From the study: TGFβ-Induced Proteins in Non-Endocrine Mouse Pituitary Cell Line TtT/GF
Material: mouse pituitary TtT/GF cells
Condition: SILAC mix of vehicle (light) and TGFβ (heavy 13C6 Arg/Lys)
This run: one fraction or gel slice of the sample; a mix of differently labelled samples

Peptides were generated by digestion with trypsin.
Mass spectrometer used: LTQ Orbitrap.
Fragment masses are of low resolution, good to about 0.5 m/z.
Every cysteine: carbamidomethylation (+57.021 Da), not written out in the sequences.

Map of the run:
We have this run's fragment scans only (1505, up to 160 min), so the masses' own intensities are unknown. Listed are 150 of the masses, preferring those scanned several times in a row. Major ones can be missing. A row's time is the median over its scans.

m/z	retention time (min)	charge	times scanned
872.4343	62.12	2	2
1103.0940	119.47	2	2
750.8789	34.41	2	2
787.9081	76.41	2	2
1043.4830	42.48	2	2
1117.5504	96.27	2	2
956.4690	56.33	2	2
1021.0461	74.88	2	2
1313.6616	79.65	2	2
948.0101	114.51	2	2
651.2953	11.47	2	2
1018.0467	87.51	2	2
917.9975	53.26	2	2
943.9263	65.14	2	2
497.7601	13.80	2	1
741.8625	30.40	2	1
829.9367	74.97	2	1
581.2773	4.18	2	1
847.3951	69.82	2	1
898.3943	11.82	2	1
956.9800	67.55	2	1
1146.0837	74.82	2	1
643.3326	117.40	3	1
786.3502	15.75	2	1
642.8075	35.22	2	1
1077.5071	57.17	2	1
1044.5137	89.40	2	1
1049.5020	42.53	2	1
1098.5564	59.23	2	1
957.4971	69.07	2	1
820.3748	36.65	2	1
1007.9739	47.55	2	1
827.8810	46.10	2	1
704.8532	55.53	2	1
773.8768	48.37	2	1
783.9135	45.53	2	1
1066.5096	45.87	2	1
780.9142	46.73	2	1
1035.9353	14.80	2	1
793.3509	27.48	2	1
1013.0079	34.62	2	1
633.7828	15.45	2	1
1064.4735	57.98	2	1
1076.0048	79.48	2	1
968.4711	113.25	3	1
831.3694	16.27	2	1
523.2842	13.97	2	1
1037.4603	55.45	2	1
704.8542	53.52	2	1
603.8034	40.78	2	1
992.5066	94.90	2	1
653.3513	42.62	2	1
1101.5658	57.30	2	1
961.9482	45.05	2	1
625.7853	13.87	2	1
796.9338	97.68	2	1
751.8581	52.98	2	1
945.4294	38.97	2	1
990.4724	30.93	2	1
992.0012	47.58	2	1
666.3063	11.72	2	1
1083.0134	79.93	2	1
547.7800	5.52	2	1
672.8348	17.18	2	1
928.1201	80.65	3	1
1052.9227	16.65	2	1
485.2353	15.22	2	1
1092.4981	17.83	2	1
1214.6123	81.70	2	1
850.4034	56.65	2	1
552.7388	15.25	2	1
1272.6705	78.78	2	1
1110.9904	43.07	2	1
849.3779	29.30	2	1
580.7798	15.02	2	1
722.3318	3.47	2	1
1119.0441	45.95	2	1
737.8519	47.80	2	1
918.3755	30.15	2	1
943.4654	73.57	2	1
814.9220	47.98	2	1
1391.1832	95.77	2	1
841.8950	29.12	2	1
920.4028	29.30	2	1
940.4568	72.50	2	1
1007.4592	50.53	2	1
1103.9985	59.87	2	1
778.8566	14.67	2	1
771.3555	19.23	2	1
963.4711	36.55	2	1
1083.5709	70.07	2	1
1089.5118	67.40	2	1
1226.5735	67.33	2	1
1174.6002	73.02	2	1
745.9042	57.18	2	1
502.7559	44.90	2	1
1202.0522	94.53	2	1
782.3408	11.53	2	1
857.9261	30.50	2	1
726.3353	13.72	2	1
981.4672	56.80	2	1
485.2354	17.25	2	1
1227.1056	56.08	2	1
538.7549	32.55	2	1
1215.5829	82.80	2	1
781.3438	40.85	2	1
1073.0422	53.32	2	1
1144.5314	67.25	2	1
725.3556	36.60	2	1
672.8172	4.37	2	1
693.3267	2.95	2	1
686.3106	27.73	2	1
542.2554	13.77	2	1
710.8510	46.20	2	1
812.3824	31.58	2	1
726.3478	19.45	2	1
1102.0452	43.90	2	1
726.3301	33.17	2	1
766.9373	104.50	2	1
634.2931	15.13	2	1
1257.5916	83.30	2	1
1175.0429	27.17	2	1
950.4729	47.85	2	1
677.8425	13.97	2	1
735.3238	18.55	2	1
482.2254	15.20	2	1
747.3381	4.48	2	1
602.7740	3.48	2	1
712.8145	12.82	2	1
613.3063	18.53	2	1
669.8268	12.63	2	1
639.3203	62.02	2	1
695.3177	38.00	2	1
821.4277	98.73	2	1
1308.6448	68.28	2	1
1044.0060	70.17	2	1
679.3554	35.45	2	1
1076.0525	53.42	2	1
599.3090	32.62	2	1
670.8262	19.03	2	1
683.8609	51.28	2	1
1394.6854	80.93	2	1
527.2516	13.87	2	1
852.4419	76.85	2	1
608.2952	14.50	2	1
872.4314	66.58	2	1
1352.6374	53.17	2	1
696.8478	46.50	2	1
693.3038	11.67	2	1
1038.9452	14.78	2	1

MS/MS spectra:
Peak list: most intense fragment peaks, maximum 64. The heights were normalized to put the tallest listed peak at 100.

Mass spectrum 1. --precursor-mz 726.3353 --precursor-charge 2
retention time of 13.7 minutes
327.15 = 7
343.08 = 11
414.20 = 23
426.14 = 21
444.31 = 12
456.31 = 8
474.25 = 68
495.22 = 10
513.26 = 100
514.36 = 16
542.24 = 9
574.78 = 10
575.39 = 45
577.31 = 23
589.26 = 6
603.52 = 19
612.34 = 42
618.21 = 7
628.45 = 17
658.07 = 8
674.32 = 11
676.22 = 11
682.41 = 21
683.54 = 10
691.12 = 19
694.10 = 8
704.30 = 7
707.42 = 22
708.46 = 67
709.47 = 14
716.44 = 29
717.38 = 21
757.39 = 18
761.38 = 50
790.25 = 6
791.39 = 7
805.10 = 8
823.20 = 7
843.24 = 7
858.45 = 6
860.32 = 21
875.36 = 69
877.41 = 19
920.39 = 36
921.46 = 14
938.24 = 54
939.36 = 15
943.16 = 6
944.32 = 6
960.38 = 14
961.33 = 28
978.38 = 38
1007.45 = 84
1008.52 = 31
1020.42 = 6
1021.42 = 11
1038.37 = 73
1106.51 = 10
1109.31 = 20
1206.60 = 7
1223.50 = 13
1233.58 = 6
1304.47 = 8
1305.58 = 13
Labelled peaks:
mz,ion
1038.37,y9
875.36,y8
474.25,y4
761.38,y7
575.39,y5
612.34,y11(2+)
978.38,b9
961.33,b9-17
577.31,b5
414.20,b4
860.32,b8-17
1109.31,y10
691.12,b6
877.41,b8
960.38,b9-18
1223.50,y11
1305.58,b12
343.08,b3
674.32,b6-17
1021.42,y9-17
456.31,y4-18
1206.60,y11-17
704.30,y6
858.45,y8-17
1020.42,y9-18
Top candidate: DINAYNGETPTEK - 99%

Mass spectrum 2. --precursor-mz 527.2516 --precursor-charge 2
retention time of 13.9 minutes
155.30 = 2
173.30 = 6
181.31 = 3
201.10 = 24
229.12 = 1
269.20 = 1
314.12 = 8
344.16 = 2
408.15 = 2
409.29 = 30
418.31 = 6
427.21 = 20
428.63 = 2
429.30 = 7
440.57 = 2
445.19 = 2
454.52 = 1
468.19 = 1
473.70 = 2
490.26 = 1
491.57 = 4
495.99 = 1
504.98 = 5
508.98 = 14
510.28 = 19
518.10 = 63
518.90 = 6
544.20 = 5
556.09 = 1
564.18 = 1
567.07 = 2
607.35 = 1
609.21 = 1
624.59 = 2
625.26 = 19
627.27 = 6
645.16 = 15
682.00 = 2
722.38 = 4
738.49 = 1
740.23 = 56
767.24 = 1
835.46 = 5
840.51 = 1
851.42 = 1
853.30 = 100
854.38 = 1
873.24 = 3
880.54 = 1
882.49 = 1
Labelled peaks:
mz,ion
853.30,y7
518.10,precursor-18(2+)
740.23,y6
409.29,y3
201.10,b2
427.21,y7(2+)
625.26,y5
510.28,y4
645.16,b6
314.12,b3
429.30,b4
627.27,b6-18
418.31,y7-18(2+)
544.20,b5
835.46,y7-18
722.38,y6-18
873.24,b8
181.31,y1
854.38,y7 isotope
Top candidate: AELDDTPMR(+6.02) - 99%

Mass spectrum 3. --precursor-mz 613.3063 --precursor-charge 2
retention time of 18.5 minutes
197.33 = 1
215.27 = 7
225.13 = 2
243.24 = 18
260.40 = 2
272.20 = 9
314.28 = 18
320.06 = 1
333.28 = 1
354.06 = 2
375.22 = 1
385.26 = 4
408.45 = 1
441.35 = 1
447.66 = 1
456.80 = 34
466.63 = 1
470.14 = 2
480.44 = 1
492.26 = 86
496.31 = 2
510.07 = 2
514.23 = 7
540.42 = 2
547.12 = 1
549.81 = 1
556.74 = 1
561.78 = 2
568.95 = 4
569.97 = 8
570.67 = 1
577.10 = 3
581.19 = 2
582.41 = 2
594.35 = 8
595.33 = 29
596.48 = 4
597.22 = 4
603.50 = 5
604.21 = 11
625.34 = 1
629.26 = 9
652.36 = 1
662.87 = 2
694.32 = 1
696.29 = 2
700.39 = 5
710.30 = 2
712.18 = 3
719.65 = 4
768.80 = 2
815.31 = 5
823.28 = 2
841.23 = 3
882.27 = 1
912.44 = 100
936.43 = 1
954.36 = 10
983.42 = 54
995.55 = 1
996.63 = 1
Labelled peaks:
mz,ion
912.44,y8
492.26,y9(2+)
983.42,y9
456.80,y8(2+)
243.24,b2
314.28,b3
604.21,precursor-18(2+)
954.36,b9
629.26,y5
272.20,y2
514.23,y4
215.27,a2
700.39,y6
815.31,y7
597.22,b6
385.26,y3
712.18,b7
841.23,b8
Top candidate: LEAPDADELPR - 99%

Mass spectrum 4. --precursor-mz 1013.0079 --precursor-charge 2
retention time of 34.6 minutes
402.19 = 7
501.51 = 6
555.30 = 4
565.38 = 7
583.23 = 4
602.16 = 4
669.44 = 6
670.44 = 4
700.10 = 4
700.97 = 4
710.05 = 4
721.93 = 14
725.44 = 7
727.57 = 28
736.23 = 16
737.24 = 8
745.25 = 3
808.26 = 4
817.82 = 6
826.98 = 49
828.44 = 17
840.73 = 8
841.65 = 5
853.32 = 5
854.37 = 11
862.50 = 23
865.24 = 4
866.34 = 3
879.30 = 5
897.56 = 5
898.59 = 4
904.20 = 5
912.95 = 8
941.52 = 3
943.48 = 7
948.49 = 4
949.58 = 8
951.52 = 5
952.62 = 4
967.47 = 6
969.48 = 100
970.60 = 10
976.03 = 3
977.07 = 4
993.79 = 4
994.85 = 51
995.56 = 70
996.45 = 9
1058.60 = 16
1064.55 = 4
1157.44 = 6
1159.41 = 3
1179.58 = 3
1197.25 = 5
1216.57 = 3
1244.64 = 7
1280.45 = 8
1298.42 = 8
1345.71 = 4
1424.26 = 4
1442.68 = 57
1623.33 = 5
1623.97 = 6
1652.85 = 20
Labelled peaks:
mz,ion
1442.68,y13
826.98,y15(2+)
727.57,y6
862.50,y16(2+)
1652.85,y15
828.44,y7
1058.60,y9
721.93,y13(2+)
949.58,b10-18
1280.45,b13-18
1298.42,b13
912.95,y17(2+)
402.19,y3
1244.64,y11
565.38,b6-18
943.48,y8
967.47,b10
555.30,a6
583.23,b6
1345.71,y12
1064.55,b11-18
1179.58,b12-18
Top candidate: AETAPLPTSVDDTPEVLNR - 99%

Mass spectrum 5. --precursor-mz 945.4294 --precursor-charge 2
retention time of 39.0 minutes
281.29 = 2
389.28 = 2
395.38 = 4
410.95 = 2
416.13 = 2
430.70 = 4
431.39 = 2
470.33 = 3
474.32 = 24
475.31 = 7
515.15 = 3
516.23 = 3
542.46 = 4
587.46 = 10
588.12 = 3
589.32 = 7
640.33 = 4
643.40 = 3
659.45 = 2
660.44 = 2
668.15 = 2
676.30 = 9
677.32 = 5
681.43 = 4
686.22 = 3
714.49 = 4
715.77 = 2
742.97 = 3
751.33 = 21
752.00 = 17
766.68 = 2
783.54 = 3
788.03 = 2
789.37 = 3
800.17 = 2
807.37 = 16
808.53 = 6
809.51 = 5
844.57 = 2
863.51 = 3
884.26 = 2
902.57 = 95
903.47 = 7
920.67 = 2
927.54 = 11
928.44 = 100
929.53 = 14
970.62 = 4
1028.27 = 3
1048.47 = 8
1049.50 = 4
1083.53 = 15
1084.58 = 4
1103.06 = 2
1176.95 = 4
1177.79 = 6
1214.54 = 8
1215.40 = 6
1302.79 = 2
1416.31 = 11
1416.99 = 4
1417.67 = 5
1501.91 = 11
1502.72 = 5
Labelled peaks:
mz,ion
474.32,y4
751.33,y13(2+)
807.37,y7
1083.53,b10
1501.91,y13
676.30,y6
1048.47,y9
1214.54,b11
589.32,y5
475.31,y4 isotope
1215.40,b11 isotope
808.53,y7 isotope
1502.72,y13 isotope
677.32,y6 isotope
1049.50,y9 isotope
1084.58,b10 isotope
789.37,y7-18
844.57,y15(2+)
389.28,b4
Top candidate: AMADPEVQQIMSDPAMR - 99%

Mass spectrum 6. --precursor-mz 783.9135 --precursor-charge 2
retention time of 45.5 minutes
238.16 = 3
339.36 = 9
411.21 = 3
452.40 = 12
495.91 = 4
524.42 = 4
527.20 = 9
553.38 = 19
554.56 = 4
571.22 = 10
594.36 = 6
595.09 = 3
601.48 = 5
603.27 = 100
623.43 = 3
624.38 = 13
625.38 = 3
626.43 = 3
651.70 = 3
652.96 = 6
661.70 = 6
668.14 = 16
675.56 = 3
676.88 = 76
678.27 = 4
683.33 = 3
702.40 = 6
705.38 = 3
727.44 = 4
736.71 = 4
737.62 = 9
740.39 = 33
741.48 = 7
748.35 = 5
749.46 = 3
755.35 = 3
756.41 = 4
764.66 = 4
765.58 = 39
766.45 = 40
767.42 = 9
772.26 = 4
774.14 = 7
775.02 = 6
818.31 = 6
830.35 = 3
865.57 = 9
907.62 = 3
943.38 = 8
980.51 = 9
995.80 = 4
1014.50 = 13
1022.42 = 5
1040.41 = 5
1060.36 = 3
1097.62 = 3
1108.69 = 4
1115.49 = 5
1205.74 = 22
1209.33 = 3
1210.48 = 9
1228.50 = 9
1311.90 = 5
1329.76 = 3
Labelled peaks:
mz,ion
603.27,y11(2+)
676.88,y12(2+)
1205.74,y11
553.38,y5
668.14,y12-18(2+)
624.38,y6
1014.50,b9
452.40,y4
865.57,y8
980.51,y9
1228.50,b11
339.36,y3
737.62,y7
1210.48,b11-18
943.38,b8
702.40,b6
1115.49,b10
1108.69,y10
554.56,y5 isotope
830.35,b7
1329.76,b12
1097.62,b10-18
238.16,y2
625.38,y6 isotope
Top candidate: VDFPQDQLATLTGR(+6.02) - 99%

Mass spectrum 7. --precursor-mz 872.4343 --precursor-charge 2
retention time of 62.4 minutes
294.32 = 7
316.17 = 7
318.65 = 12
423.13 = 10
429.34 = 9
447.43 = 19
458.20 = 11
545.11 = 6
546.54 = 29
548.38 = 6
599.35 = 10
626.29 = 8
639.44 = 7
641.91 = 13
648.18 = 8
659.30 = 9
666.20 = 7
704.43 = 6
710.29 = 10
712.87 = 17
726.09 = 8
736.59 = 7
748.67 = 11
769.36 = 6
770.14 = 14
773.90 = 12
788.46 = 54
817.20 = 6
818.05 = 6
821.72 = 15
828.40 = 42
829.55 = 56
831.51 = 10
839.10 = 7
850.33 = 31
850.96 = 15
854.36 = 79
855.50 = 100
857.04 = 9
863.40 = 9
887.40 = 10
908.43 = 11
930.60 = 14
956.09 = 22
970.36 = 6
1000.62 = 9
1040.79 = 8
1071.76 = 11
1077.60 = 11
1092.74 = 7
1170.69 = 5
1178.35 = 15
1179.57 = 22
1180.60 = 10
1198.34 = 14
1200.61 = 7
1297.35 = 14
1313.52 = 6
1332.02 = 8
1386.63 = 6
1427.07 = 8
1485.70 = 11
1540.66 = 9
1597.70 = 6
Labelled peaks:
mz,ion
788.46,y7
447.43,y4
1198.34,b11
1485.70,y14
1071.76,y10
887.40,y8
1000.62,y9
659.30,y6
1540.66,b14
863.40,precursor-18(2+)
726.09,b7-18
1200.61,y11
1386.63,y13
1170.69,a11
Top candidate: EEVGEEAIVELVENGK - 99%

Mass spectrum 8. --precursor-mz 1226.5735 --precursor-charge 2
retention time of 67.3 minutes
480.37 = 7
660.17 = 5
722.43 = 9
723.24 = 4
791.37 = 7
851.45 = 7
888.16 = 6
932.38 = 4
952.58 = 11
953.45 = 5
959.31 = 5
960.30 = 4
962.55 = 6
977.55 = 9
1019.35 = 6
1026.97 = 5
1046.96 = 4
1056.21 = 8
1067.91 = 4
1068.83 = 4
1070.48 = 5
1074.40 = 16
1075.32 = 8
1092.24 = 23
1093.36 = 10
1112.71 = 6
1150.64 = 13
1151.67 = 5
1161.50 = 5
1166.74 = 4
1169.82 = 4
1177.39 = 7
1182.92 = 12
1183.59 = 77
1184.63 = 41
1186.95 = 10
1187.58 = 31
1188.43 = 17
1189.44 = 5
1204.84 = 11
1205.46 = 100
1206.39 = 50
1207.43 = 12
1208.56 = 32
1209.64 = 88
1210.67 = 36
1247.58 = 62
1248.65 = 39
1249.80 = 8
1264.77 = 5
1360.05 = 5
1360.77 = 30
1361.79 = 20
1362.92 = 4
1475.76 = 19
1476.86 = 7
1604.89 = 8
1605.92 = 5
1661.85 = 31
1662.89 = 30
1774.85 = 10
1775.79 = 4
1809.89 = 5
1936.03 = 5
Labelled peaks:
mz,ion
1205.46,b10
1247.58,y11
1206.39,b10 isotope
1248.65,y11 isotope
1661.85,y15
1360.77,y12
1662.89,y15 isotope
1092.24,b9
1361.79,y12 isotope
1475.76,y13
1074.40,b9-18
1150.64,y10
952.58,y8
1093.36,b9 isotope
1774.85,y16
977.55,b8
722.43,y6
1604.89,y14
1075.32,b9-18 isotope
851.45,y7
480.37,y4
1476.86,y13 isotope
791.37,b6
1177.39,a10
888.16,y16(2+)
1151.67,y10 isotope
959.31,b8-18
1605.92,y14 isotope
953.45,y8 isotope
660.17,b5-18
1775.79,y16 isotope
723.24,y6 isotope
Top candidate: WMEACLGEDLPPTTELEEGLR(+6.02) - 99%

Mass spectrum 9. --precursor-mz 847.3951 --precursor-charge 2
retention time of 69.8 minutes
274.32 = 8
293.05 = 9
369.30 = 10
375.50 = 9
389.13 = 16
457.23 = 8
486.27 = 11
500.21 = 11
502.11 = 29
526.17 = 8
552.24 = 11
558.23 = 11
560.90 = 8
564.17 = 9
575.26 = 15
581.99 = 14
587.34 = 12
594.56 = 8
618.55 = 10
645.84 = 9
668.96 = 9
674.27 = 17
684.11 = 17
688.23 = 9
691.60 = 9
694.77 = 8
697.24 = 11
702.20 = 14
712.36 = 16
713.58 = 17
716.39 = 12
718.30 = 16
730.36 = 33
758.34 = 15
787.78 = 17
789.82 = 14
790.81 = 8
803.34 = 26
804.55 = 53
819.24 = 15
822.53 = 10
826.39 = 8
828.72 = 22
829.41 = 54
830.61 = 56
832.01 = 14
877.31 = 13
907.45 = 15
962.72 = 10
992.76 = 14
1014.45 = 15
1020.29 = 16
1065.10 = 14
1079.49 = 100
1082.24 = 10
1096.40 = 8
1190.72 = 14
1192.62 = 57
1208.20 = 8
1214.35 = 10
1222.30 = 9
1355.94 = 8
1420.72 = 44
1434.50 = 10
Labelled peaks:
mz,ion
1079.49,y9
1192.62,y10
1420.72,y12
730.36,y6
502.11,b4
674.27,a6
389.13,b3
712.36,y6-18
877.31,y7
587.34,a5
486.27,y4
274.32,b2
Top candidate: ICDLLSDFDEFSAR(+6.02) - 99%

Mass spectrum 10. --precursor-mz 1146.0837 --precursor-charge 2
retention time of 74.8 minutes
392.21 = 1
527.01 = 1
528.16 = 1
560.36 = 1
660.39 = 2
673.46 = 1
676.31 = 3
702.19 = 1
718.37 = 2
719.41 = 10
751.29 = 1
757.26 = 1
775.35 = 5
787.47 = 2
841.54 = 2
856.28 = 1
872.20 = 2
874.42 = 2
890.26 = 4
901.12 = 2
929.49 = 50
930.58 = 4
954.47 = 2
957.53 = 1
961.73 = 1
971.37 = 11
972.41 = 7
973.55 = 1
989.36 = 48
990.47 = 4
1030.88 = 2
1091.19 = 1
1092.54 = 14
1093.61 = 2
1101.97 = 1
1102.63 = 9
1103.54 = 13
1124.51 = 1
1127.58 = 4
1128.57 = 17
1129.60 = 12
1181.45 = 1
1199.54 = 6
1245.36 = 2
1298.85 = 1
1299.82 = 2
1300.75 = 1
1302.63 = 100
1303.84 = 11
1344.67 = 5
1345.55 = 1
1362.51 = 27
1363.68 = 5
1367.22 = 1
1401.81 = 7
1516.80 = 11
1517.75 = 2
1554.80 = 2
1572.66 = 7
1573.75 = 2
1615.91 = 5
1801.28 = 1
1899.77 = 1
Labelled peaks:
mz,ion
1302.63,y11
929.49,y8
989.36,b9
1362.51,b12
1092.54,y9
1516.80,y13
971.37,b9-18
719.41,y6
1572.66,b14
1401.81,y12
1199.54,b11
775.35,b7
1363.68,b12 isotope
1615.91,y14
1344.67,b12-18
990.47,b9 isotope
890.26,b8
930.58,y8 isotope
676.31,b6
872.20,b8-18
1093.61,y9 isotope
1573.75,b14 isotope
1517.75,y13 isotope
392.21,y3
Top candidate: DDFLGQVDVPLYPLPTENPR(+6.02) - 99%

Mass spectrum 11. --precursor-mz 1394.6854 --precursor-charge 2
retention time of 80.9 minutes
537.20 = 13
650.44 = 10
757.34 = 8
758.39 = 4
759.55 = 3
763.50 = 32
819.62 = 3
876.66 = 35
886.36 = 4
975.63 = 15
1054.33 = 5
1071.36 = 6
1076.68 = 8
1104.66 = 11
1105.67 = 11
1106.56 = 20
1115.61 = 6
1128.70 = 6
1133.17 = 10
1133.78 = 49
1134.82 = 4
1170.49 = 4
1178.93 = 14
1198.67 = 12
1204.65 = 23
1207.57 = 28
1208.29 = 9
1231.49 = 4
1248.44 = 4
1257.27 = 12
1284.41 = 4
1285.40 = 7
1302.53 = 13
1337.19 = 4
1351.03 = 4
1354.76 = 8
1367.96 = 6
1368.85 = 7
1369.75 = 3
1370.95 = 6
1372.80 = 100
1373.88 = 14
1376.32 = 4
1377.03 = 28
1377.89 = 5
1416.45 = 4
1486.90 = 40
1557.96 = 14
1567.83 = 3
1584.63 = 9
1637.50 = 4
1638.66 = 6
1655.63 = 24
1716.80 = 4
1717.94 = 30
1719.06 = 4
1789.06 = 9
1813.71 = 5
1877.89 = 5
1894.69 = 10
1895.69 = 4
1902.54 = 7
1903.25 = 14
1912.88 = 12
Labelled peaks:
mz,ion
1372.80,y13
1133.78,y10
1486.90,y14
876.66,y7
763.50,y6
1717.94,y16
1207.57,y23(2+)
1655.63,b16
1204.65,y11
975.63,y8
1557.96,y15
1373.88,y13 isotope
1302.53,b12
537.20,y4
1198.67,y23-18(2+)
1257.27,y24(2+)
1912.88,b19
650.44,y5
1894.69,b19-18
1789.06,y17
1584.63,b15
1354.76,y13-18
1076.68,y9
757.34,b7
1285.40,b12-17
1115.61,y10-18
1638.66,b16-17
1071.36,b10
1813.71,b18
1054.33,b10-17
1284.41,b12-18
758.39,b7 isotope
1337.19,y25(2+)
886.36,b8
1719.06,y16 isotope
1416.45,b13
1134.82,y10 isotope
1231.49,b11
1895.69,b19-18 isotope
Top candidate: DCVGPEVENACANPAAGTVILLENLR(+6.02) - 99%

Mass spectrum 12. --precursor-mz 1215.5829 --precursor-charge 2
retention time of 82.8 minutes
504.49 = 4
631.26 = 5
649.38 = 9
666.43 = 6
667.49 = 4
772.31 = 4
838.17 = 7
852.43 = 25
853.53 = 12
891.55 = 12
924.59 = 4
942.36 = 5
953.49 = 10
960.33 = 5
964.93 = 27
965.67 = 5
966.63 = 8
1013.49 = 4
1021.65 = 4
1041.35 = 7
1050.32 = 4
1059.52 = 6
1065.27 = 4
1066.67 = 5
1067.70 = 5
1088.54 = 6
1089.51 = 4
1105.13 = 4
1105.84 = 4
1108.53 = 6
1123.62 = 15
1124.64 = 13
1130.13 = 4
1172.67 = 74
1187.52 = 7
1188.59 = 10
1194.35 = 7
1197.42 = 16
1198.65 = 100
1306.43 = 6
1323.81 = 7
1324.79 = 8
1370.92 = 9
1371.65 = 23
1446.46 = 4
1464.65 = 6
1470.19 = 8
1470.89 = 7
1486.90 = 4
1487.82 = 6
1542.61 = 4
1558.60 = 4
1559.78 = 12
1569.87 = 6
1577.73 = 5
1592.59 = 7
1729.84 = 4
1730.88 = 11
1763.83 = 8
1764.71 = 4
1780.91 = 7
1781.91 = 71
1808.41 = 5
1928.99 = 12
Labelled peaks:
mz,ion
1781.91,y15
964.93,y16(2+)
1371.65,y11
1928.99,y16
891.55,y15(2+)
649.38,b6
1763.83,y15-18
966.63,y8
1470.89,y12
1780.91,a16
1059.52,b10
1569.87,y13
1464.65,b13
1108.53,y19(2+)
631.26,b6-18
942.36,b9-18
1065.27,y18(2+)
1764.71,y15-18 isotope
1021.65,y17(2+)
Top candidate: DVSSLFPDVVNCMQTDNLELK(+6.02) - 99%

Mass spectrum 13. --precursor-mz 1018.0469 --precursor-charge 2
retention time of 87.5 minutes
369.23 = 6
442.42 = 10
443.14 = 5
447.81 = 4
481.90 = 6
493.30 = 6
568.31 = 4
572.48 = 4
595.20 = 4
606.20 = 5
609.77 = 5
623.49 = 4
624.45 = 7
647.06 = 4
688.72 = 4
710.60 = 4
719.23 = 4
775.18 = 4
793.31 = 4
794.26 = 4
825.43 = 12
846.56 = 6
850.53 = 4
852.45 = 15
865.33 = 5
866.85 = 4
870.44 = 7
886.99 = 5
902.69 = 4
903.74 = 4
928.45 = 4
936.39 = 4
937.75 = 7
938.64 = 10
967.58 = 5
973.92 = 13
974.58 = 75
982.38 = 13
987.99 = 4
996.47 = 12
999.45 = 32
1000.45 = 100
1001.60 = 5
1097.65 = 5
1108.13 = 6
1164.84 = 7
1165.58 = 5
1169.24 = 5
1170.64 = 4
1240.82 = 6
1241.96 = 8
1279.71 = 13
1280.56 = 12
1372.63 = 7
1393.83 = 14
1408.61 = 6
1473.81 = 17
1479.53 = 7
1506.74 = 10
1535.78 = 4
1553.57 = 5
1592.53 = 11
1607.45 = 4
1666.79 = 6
Labelled peaks:
mz,ion
852.45,b8-18
1393.83,y13
825.43,y7
1506.74,y14
938.64,y8
624.45,b6-18
870.44,b8
1666.79,b16
369.23,y3
1097.65,b11
1165.58,y11
967.58,b10-17
1535.78,b15-18
595.20,y5
Top candidate: ELGQTLIDGGILDDIISEK(+6.02) - 99%

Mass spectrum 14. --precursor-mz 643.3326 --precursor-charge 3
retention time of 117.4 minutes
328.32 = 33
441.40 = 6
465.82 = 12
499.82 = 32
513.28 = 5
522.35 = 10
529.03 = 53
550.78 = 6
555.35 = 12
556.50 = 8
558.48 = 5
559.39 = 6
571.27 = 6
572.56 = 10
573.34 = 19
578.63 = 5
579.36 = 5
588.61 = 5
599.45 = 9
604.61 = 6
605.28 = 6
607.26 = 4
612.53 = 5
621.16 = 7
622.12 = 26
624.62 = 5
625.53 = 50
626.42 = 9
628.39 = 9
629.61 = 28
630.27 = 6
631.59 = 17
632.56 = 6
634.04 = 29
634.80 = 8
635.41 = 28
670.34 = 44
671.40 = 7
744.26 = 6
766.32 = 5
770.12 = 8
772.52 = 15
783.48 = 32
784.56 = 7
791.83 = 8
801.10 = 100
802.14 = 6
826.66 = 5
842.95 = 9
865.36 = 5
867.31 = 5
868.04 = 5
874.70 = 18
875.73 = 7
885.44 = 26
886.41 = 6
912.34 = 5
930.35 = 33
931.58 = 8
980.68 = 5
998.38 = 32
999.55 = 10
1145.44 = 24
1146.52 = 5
Labelled peaks:
mz,ion
801.10,b14(2+)
670.34,y5
328.32,y2
930.35,y7
783.48,y6
998.38,b9
499.82,b9(2+)
885.44,b8
1145.44,b10
573.34,b10(2+)
874.70,b15(2+)
772.52,b7
465.82,y7(2+)
555.35,y4
999.55,b9 isotope
522.35,y8(2+)
842.95,y14(2+)
628.39,y10(2+)
791.83,b14-18(2+)
784.56,y6 isotope
671.40,y5 isotope
886.41,b8 isotope
441.40,y3
1146.52,b10 isotope
Top candidate: DQEGQDVLLFIDNIFR(+6.02) - 99%

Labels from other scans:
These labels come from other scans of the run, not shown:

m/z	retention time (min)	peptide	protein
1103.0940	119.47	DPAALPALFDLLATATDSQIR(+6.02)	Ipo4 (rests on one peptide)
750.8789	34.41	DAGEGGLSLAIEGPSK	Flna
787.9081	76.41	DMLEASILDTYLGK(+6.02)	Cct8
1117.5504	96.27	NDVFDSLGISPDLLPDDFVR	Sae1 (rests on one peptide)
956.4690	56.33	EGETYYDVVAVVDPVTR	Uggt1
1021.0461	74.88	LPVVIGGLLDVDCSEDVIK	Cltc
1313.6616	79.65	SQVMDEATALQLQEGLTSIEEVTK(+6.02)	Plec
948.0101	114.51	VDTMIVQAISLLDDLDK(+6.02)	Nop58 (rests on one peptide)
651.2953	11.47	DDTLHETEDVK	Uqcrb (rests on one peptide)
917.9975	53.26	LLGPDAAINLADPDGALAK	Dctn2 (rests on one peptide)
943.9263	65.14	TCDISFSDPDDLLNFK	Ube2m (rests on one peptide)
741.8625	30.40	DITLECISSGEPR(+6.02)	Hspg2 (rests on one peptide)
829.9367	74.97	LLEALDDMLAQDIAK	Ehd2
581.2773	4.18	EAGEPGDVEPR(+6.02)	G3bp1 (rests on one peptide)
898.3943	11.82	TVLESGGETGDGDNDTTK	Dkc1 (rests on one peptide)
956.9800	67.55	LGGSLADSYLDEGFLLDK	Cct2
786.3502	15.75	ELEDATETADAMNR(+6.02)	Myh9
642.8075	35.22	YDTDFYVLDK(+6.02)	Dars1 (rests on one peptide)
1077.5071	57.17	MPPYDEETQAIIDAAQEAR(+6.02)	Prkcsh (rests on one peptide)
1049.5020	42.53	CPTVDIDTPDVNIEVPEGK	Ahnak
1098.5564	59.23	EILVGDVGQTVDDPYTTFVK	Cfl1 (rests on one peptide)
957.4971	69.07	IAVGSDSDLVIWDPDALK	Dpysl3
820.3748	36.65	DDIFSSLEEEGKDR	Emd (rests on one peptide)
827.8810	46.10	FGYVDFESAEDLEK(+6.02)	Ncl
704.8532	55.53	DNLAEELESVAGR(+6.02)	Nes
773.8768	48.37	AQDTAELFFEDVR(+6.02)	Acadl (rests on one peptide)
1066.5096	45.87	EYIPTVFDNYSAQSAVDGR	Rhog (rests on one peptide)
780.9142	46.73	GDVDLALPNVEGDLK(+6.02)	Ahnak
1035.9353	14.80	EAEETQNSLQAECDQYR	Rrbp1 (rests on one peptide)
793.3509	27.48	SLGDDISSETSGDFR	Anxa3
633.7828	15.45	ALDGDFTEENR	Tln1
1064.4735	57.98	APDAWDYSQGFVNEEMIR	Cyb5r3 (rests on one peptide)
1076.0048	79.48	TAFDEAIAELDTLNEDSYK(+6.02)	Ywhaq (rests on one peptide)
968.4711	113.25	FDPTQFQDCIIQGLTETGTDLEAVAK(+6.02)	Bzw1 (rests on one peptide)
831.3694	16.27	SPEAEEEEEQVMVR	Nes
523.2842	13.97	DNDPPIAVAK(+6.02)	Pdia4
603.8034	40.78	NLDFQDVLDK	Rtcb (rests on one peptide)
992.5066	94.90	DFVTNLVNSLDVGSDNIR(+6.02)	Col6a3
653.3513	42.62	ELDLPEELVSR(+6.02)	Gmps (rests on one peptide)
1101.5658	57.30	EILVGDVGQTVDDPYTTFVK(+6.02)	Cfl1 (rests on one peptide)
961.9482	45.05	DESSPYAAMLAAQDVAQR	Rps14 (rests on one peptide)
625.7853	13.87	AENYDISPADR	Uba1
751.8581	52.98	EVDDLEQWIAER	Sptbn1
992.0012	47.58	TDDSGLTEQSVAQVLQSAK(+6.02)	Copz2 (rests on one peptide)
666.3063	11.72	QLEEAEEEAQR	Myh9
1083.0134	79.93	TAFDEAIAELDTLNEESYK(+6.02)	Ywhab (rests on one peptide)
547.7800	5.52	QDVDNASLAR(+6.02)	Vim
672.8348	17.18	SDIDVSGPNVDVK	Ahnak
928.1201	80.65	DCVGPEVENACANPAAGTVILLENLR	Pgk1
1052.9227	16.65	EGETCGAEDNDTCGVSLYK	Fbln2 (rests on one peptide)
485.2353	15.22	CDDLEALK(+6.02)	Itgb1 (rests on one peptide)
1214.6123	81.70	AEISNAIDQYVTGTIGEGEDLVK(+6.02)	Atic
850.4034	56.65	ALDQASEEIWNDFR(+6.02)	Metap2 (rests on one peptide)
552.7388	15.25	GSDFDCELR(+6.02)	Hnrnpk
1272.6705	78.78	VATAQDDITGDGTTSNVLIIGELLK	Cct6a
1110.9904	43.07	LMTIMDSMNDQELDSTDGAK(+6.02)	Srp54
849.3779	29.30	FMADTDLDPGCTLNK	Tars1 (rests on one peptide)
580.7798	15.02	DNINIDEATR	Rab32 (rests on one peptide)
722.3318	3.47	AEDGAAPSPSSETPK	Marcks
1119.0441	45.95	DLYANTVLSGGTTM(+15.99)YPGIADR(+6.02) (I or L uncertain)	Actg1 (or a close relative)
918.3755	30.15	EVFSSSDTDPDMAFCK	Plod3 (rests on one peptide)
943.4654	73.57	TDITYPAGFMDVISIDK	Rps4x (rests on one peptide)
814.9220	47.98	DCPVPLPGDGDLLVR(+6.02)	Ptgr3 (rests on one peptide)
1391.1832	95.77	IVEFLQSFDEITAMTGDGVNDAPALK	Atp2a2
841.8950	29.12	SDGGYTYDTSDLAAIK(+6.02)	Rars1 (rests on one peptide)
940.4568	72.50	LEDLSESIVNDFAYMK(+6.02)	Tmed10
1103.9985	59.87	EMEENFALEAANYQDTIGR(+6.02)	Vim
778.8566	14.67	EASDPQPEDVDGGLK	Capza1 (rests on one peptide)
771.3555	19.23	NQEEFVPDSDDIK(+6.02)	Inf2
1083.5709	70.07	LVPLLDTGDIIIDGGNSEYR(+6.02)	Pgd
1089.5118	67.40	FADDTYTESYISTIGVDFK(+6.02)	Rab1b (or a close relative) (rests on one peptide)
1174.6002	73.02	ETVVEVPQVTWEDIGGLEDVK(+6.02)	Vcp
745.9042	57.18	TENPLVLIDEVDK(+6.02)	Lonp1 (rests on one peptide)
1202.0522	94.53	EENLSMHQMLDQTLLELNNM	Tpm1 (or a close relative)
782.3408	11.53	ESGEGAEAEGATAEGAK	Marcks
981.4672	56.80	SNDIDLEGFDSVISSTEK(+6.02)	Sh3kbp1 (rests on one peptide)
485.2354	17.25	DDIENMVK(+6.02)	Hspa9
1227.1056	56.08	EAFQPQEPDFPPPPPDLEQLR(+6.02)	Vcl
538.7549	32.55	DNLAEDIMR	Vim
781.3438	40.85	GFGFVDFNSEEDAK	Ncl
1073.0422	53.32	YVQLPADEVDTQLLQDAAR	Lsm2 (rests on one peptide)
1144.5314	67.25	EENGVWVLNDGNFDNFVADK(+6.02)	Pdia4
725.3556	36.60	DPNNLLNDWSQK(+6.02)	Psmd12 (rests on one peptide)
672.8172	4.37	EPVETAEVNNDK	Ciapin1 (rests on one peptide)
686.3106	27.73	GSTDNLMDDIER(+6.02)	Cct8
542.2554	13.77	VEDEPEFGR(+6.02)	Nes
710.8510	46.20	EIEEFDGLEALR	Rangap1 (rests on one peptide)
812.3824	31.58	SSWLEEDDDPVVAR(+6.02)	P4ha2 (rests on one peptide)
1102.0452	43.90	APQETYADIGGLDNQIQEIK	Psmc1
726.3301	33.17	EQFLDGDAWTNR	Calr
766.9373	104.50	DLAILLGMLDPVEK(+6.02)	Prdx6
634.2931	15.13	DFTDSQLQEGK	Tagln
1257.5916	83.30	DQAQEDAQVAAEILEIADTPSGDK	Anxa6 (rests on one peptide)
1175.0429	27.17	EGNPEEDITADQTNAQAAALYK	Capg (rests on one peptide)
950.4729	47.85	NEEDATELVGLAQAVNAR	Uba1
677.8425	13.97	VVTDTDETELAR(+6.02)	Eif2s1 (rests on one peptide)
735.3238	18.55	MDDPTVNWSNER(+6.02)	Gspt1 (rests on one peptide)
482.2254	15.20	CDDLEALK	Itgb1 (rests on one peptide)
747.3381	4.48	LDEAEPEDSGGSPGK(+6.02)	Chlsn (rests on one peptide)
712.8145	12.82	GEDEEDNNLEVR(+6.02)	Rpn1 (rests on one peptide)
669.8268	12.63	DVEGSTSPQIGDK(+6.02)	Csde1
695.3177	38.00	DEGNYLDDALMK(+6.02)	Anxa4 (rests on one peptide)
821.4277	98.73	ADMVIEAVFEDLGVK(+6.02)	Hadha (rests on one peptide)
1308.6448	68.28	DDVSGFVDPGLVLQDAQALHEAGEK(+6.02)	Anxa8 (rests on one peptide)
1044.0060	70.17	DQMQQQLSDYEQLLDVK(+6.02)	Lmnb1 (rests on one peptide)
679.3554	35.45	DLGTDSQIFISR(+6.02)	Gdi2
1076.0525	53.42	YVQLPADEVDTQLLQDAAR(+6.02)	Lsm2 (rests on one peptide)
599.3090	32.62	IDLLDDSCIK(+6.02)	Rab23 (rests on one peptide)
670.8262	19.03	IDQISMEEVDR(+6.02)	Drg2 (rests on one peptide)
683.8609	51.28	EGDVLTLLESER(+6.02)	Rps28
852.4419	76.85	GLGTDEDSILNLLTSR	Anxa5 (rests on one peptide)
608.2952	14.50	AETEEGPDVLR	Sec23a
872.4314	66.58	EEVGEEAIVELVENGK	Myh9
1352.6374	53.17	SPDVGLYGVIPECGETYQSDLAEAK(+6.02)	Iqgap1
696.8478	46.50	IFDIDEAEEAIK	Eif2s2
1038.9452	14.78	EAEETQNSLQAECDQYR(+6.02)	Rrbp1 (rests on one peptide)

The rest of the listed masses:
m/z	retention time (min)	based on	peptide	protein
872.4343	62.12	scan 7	EEVGEEAIVELVENGK	Myh9
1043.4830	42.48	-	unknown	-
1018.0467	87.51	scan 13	ELGQTLIDGGILDDIISEK(+6.02)	Utrn
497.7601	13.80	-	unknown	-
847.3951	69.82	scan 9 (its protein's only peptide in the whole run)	ICDLLSDFDEFSAR(+6.02)	Adss1 (rests on one peptide)
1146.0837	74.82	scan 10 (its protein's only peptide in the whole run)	DDFLGQVDVPLYPLPTENPR(+6.02)	Nedd4 (rests on one peptide)
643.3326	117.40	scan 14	DQEGQDVLLFIDNIFR(+6.02)	Atp5f1b
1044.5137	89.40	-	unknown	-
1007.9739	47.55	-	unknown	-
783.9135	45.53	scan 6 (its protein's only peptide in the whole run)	VDFPQDQLATLTGR(+6.02)	Mdh2 (rests on one peptide)
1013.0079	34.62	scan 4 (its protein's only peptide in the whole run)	AETAPLPTSVDDTPEVLNR	Cds2 (rests on one peptide)
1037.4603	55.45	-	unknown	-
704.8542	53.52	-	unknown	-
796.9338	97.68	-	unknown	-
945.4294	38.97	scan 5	AMADPEVQQIMSDPAMR	Stip1
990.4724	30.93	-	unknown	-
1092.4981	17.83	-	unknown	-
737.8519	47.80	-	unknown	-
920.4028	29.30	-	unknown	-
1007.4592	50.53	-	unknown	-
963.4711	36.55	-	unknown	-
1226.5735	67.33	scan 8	WMEACLGEDLPPTTELEEGLR(+6.02)	Iqgap1
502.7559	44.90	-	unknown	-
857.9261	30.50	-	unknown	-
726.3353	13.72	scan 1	DINAYNGETPTEK	Prdx6
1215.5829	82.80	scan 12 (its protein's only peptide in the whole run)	DVSSLFPDVVNCMQTDNLELK(+6.02)	Ap2b1 (rests on one peptide)
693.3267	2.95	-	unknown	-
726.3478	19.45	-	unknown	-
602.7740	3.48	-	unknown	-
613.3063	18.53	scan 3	LEAPDADELPR	Aco2
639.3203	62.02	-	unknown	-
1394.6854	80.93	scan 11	DCVGPEVENACANPAAGTVILLENLR(+6.02)	Pgk1
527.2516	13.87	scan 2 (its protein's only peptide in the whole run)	AELDDTPMR(+6.02)	Sfpq (rests on one peptide)
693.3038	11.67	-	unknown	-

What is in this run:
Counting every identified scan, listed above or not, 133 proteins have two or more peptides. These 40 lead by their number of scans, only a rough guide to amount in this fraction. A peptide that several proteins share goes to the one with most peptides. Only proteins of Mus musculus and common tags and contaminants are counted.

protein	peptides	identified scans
Vimentin (Vim, P20152)	6	66
Actin, cytoplasmic 2 (Actg1, P63260) (or a close relative)	2	55
Pyruvate kinase PKM (Pkm, P52480)	3	49
Myosin-9 (Myh9, Q8VDD5)	15	28
AHNAK nucleoprotein (Ahnak, E9Q616)	21	26
Nestin (Nes, Q6P5H2)	14	22
Plectin (Plec, Q9QXS1)	9	19
Filamin-A (Flna, Q8BTM8)	8	18
Annexin A2 (Anxa2, P07356)	4	18
Alpha-enolase (Eno1, P17182)	2	18
Annexin A1 (Anxa1, P10107)	3	16
Filamin-B (Flnb, Q80X90)	7	11
Ras GTPase-activating-like protein IQGAP1 (Iqgap1, Q9JKF1)	6	10
Nucleolin (Ncl, P09405)	5	10
Fibronectin (Fn1, P11276)	4	10
Endoplasmin (Hsp90b1, P08113)	5	9
Talin-1 (Tln1, P26039)	5	9
T-complex protein 1 subunit beta (Cct2, P80314)	3	9
14-3-3 protein zeta/delta (Ywhaz, P63101)	2	9
Cytoplasmic dynein 1 heavy chain 1 (Dync1h1, Q9JHU4)	7	8
Filamin-C (Flnc, Q8VHX6)	6	8
Vinculin (Vcl, Q64727)	5	8
Myristoylated alanine-rich C-kinase substrate (Marcks, P26645)	4	8
Prolyl endopeptidase (Prep, Q9QUR6)	4	7
T-complex protein 1 subunit theta (Cct8, P42932)	3	7
Phosphoglycerate kinase 1 (Pgk1, P09411)	2	7
ATP synthase F(1) complex subunit alpha, mitochondrial (Atp5f1a, Q03265)	2	7
Phosphoenolpyruvate carboxykinase [GTP], mitochondrial (Pck2, Q8BH04)	4	6
Heterogeneous nuclear ribonucleoprotein K (Hnrnpk, P61979)	4	6
Spectrin alpha chain, non-erythrocytic 1 (Sptan1, P16546)	4	6
Protein disulfide-isomerase A3 (Pdia3, P27773)	3	6
Small ribosomal subunit protein eS28 (Rps28, P62858)	2	6
Protein disulfide-isomerase (P4hb, P09103)	2	6
T-complex protein 1 subunit zeta (Cct6a, P80317)	2	6
Moesin (Msn, P26041)	2	6
Tubulin alpha-1A chain (Tuba1a, P68369) (or a close relative)	2	6
ATP synthase F(1) complex catalytic subunit beta, mitochondrial (Atp5f1b, P56480)	2	6
Dihydropyrimidinase-related protein 3 (Dpysl3, Q62188)	2	6
Glutathione S-transferase P 1 (Gstp1, P19157)	2	6
Eukaryotic translation initiation factor 4 gamma 1 (Eif4g1, Q6NZJ6)	4	5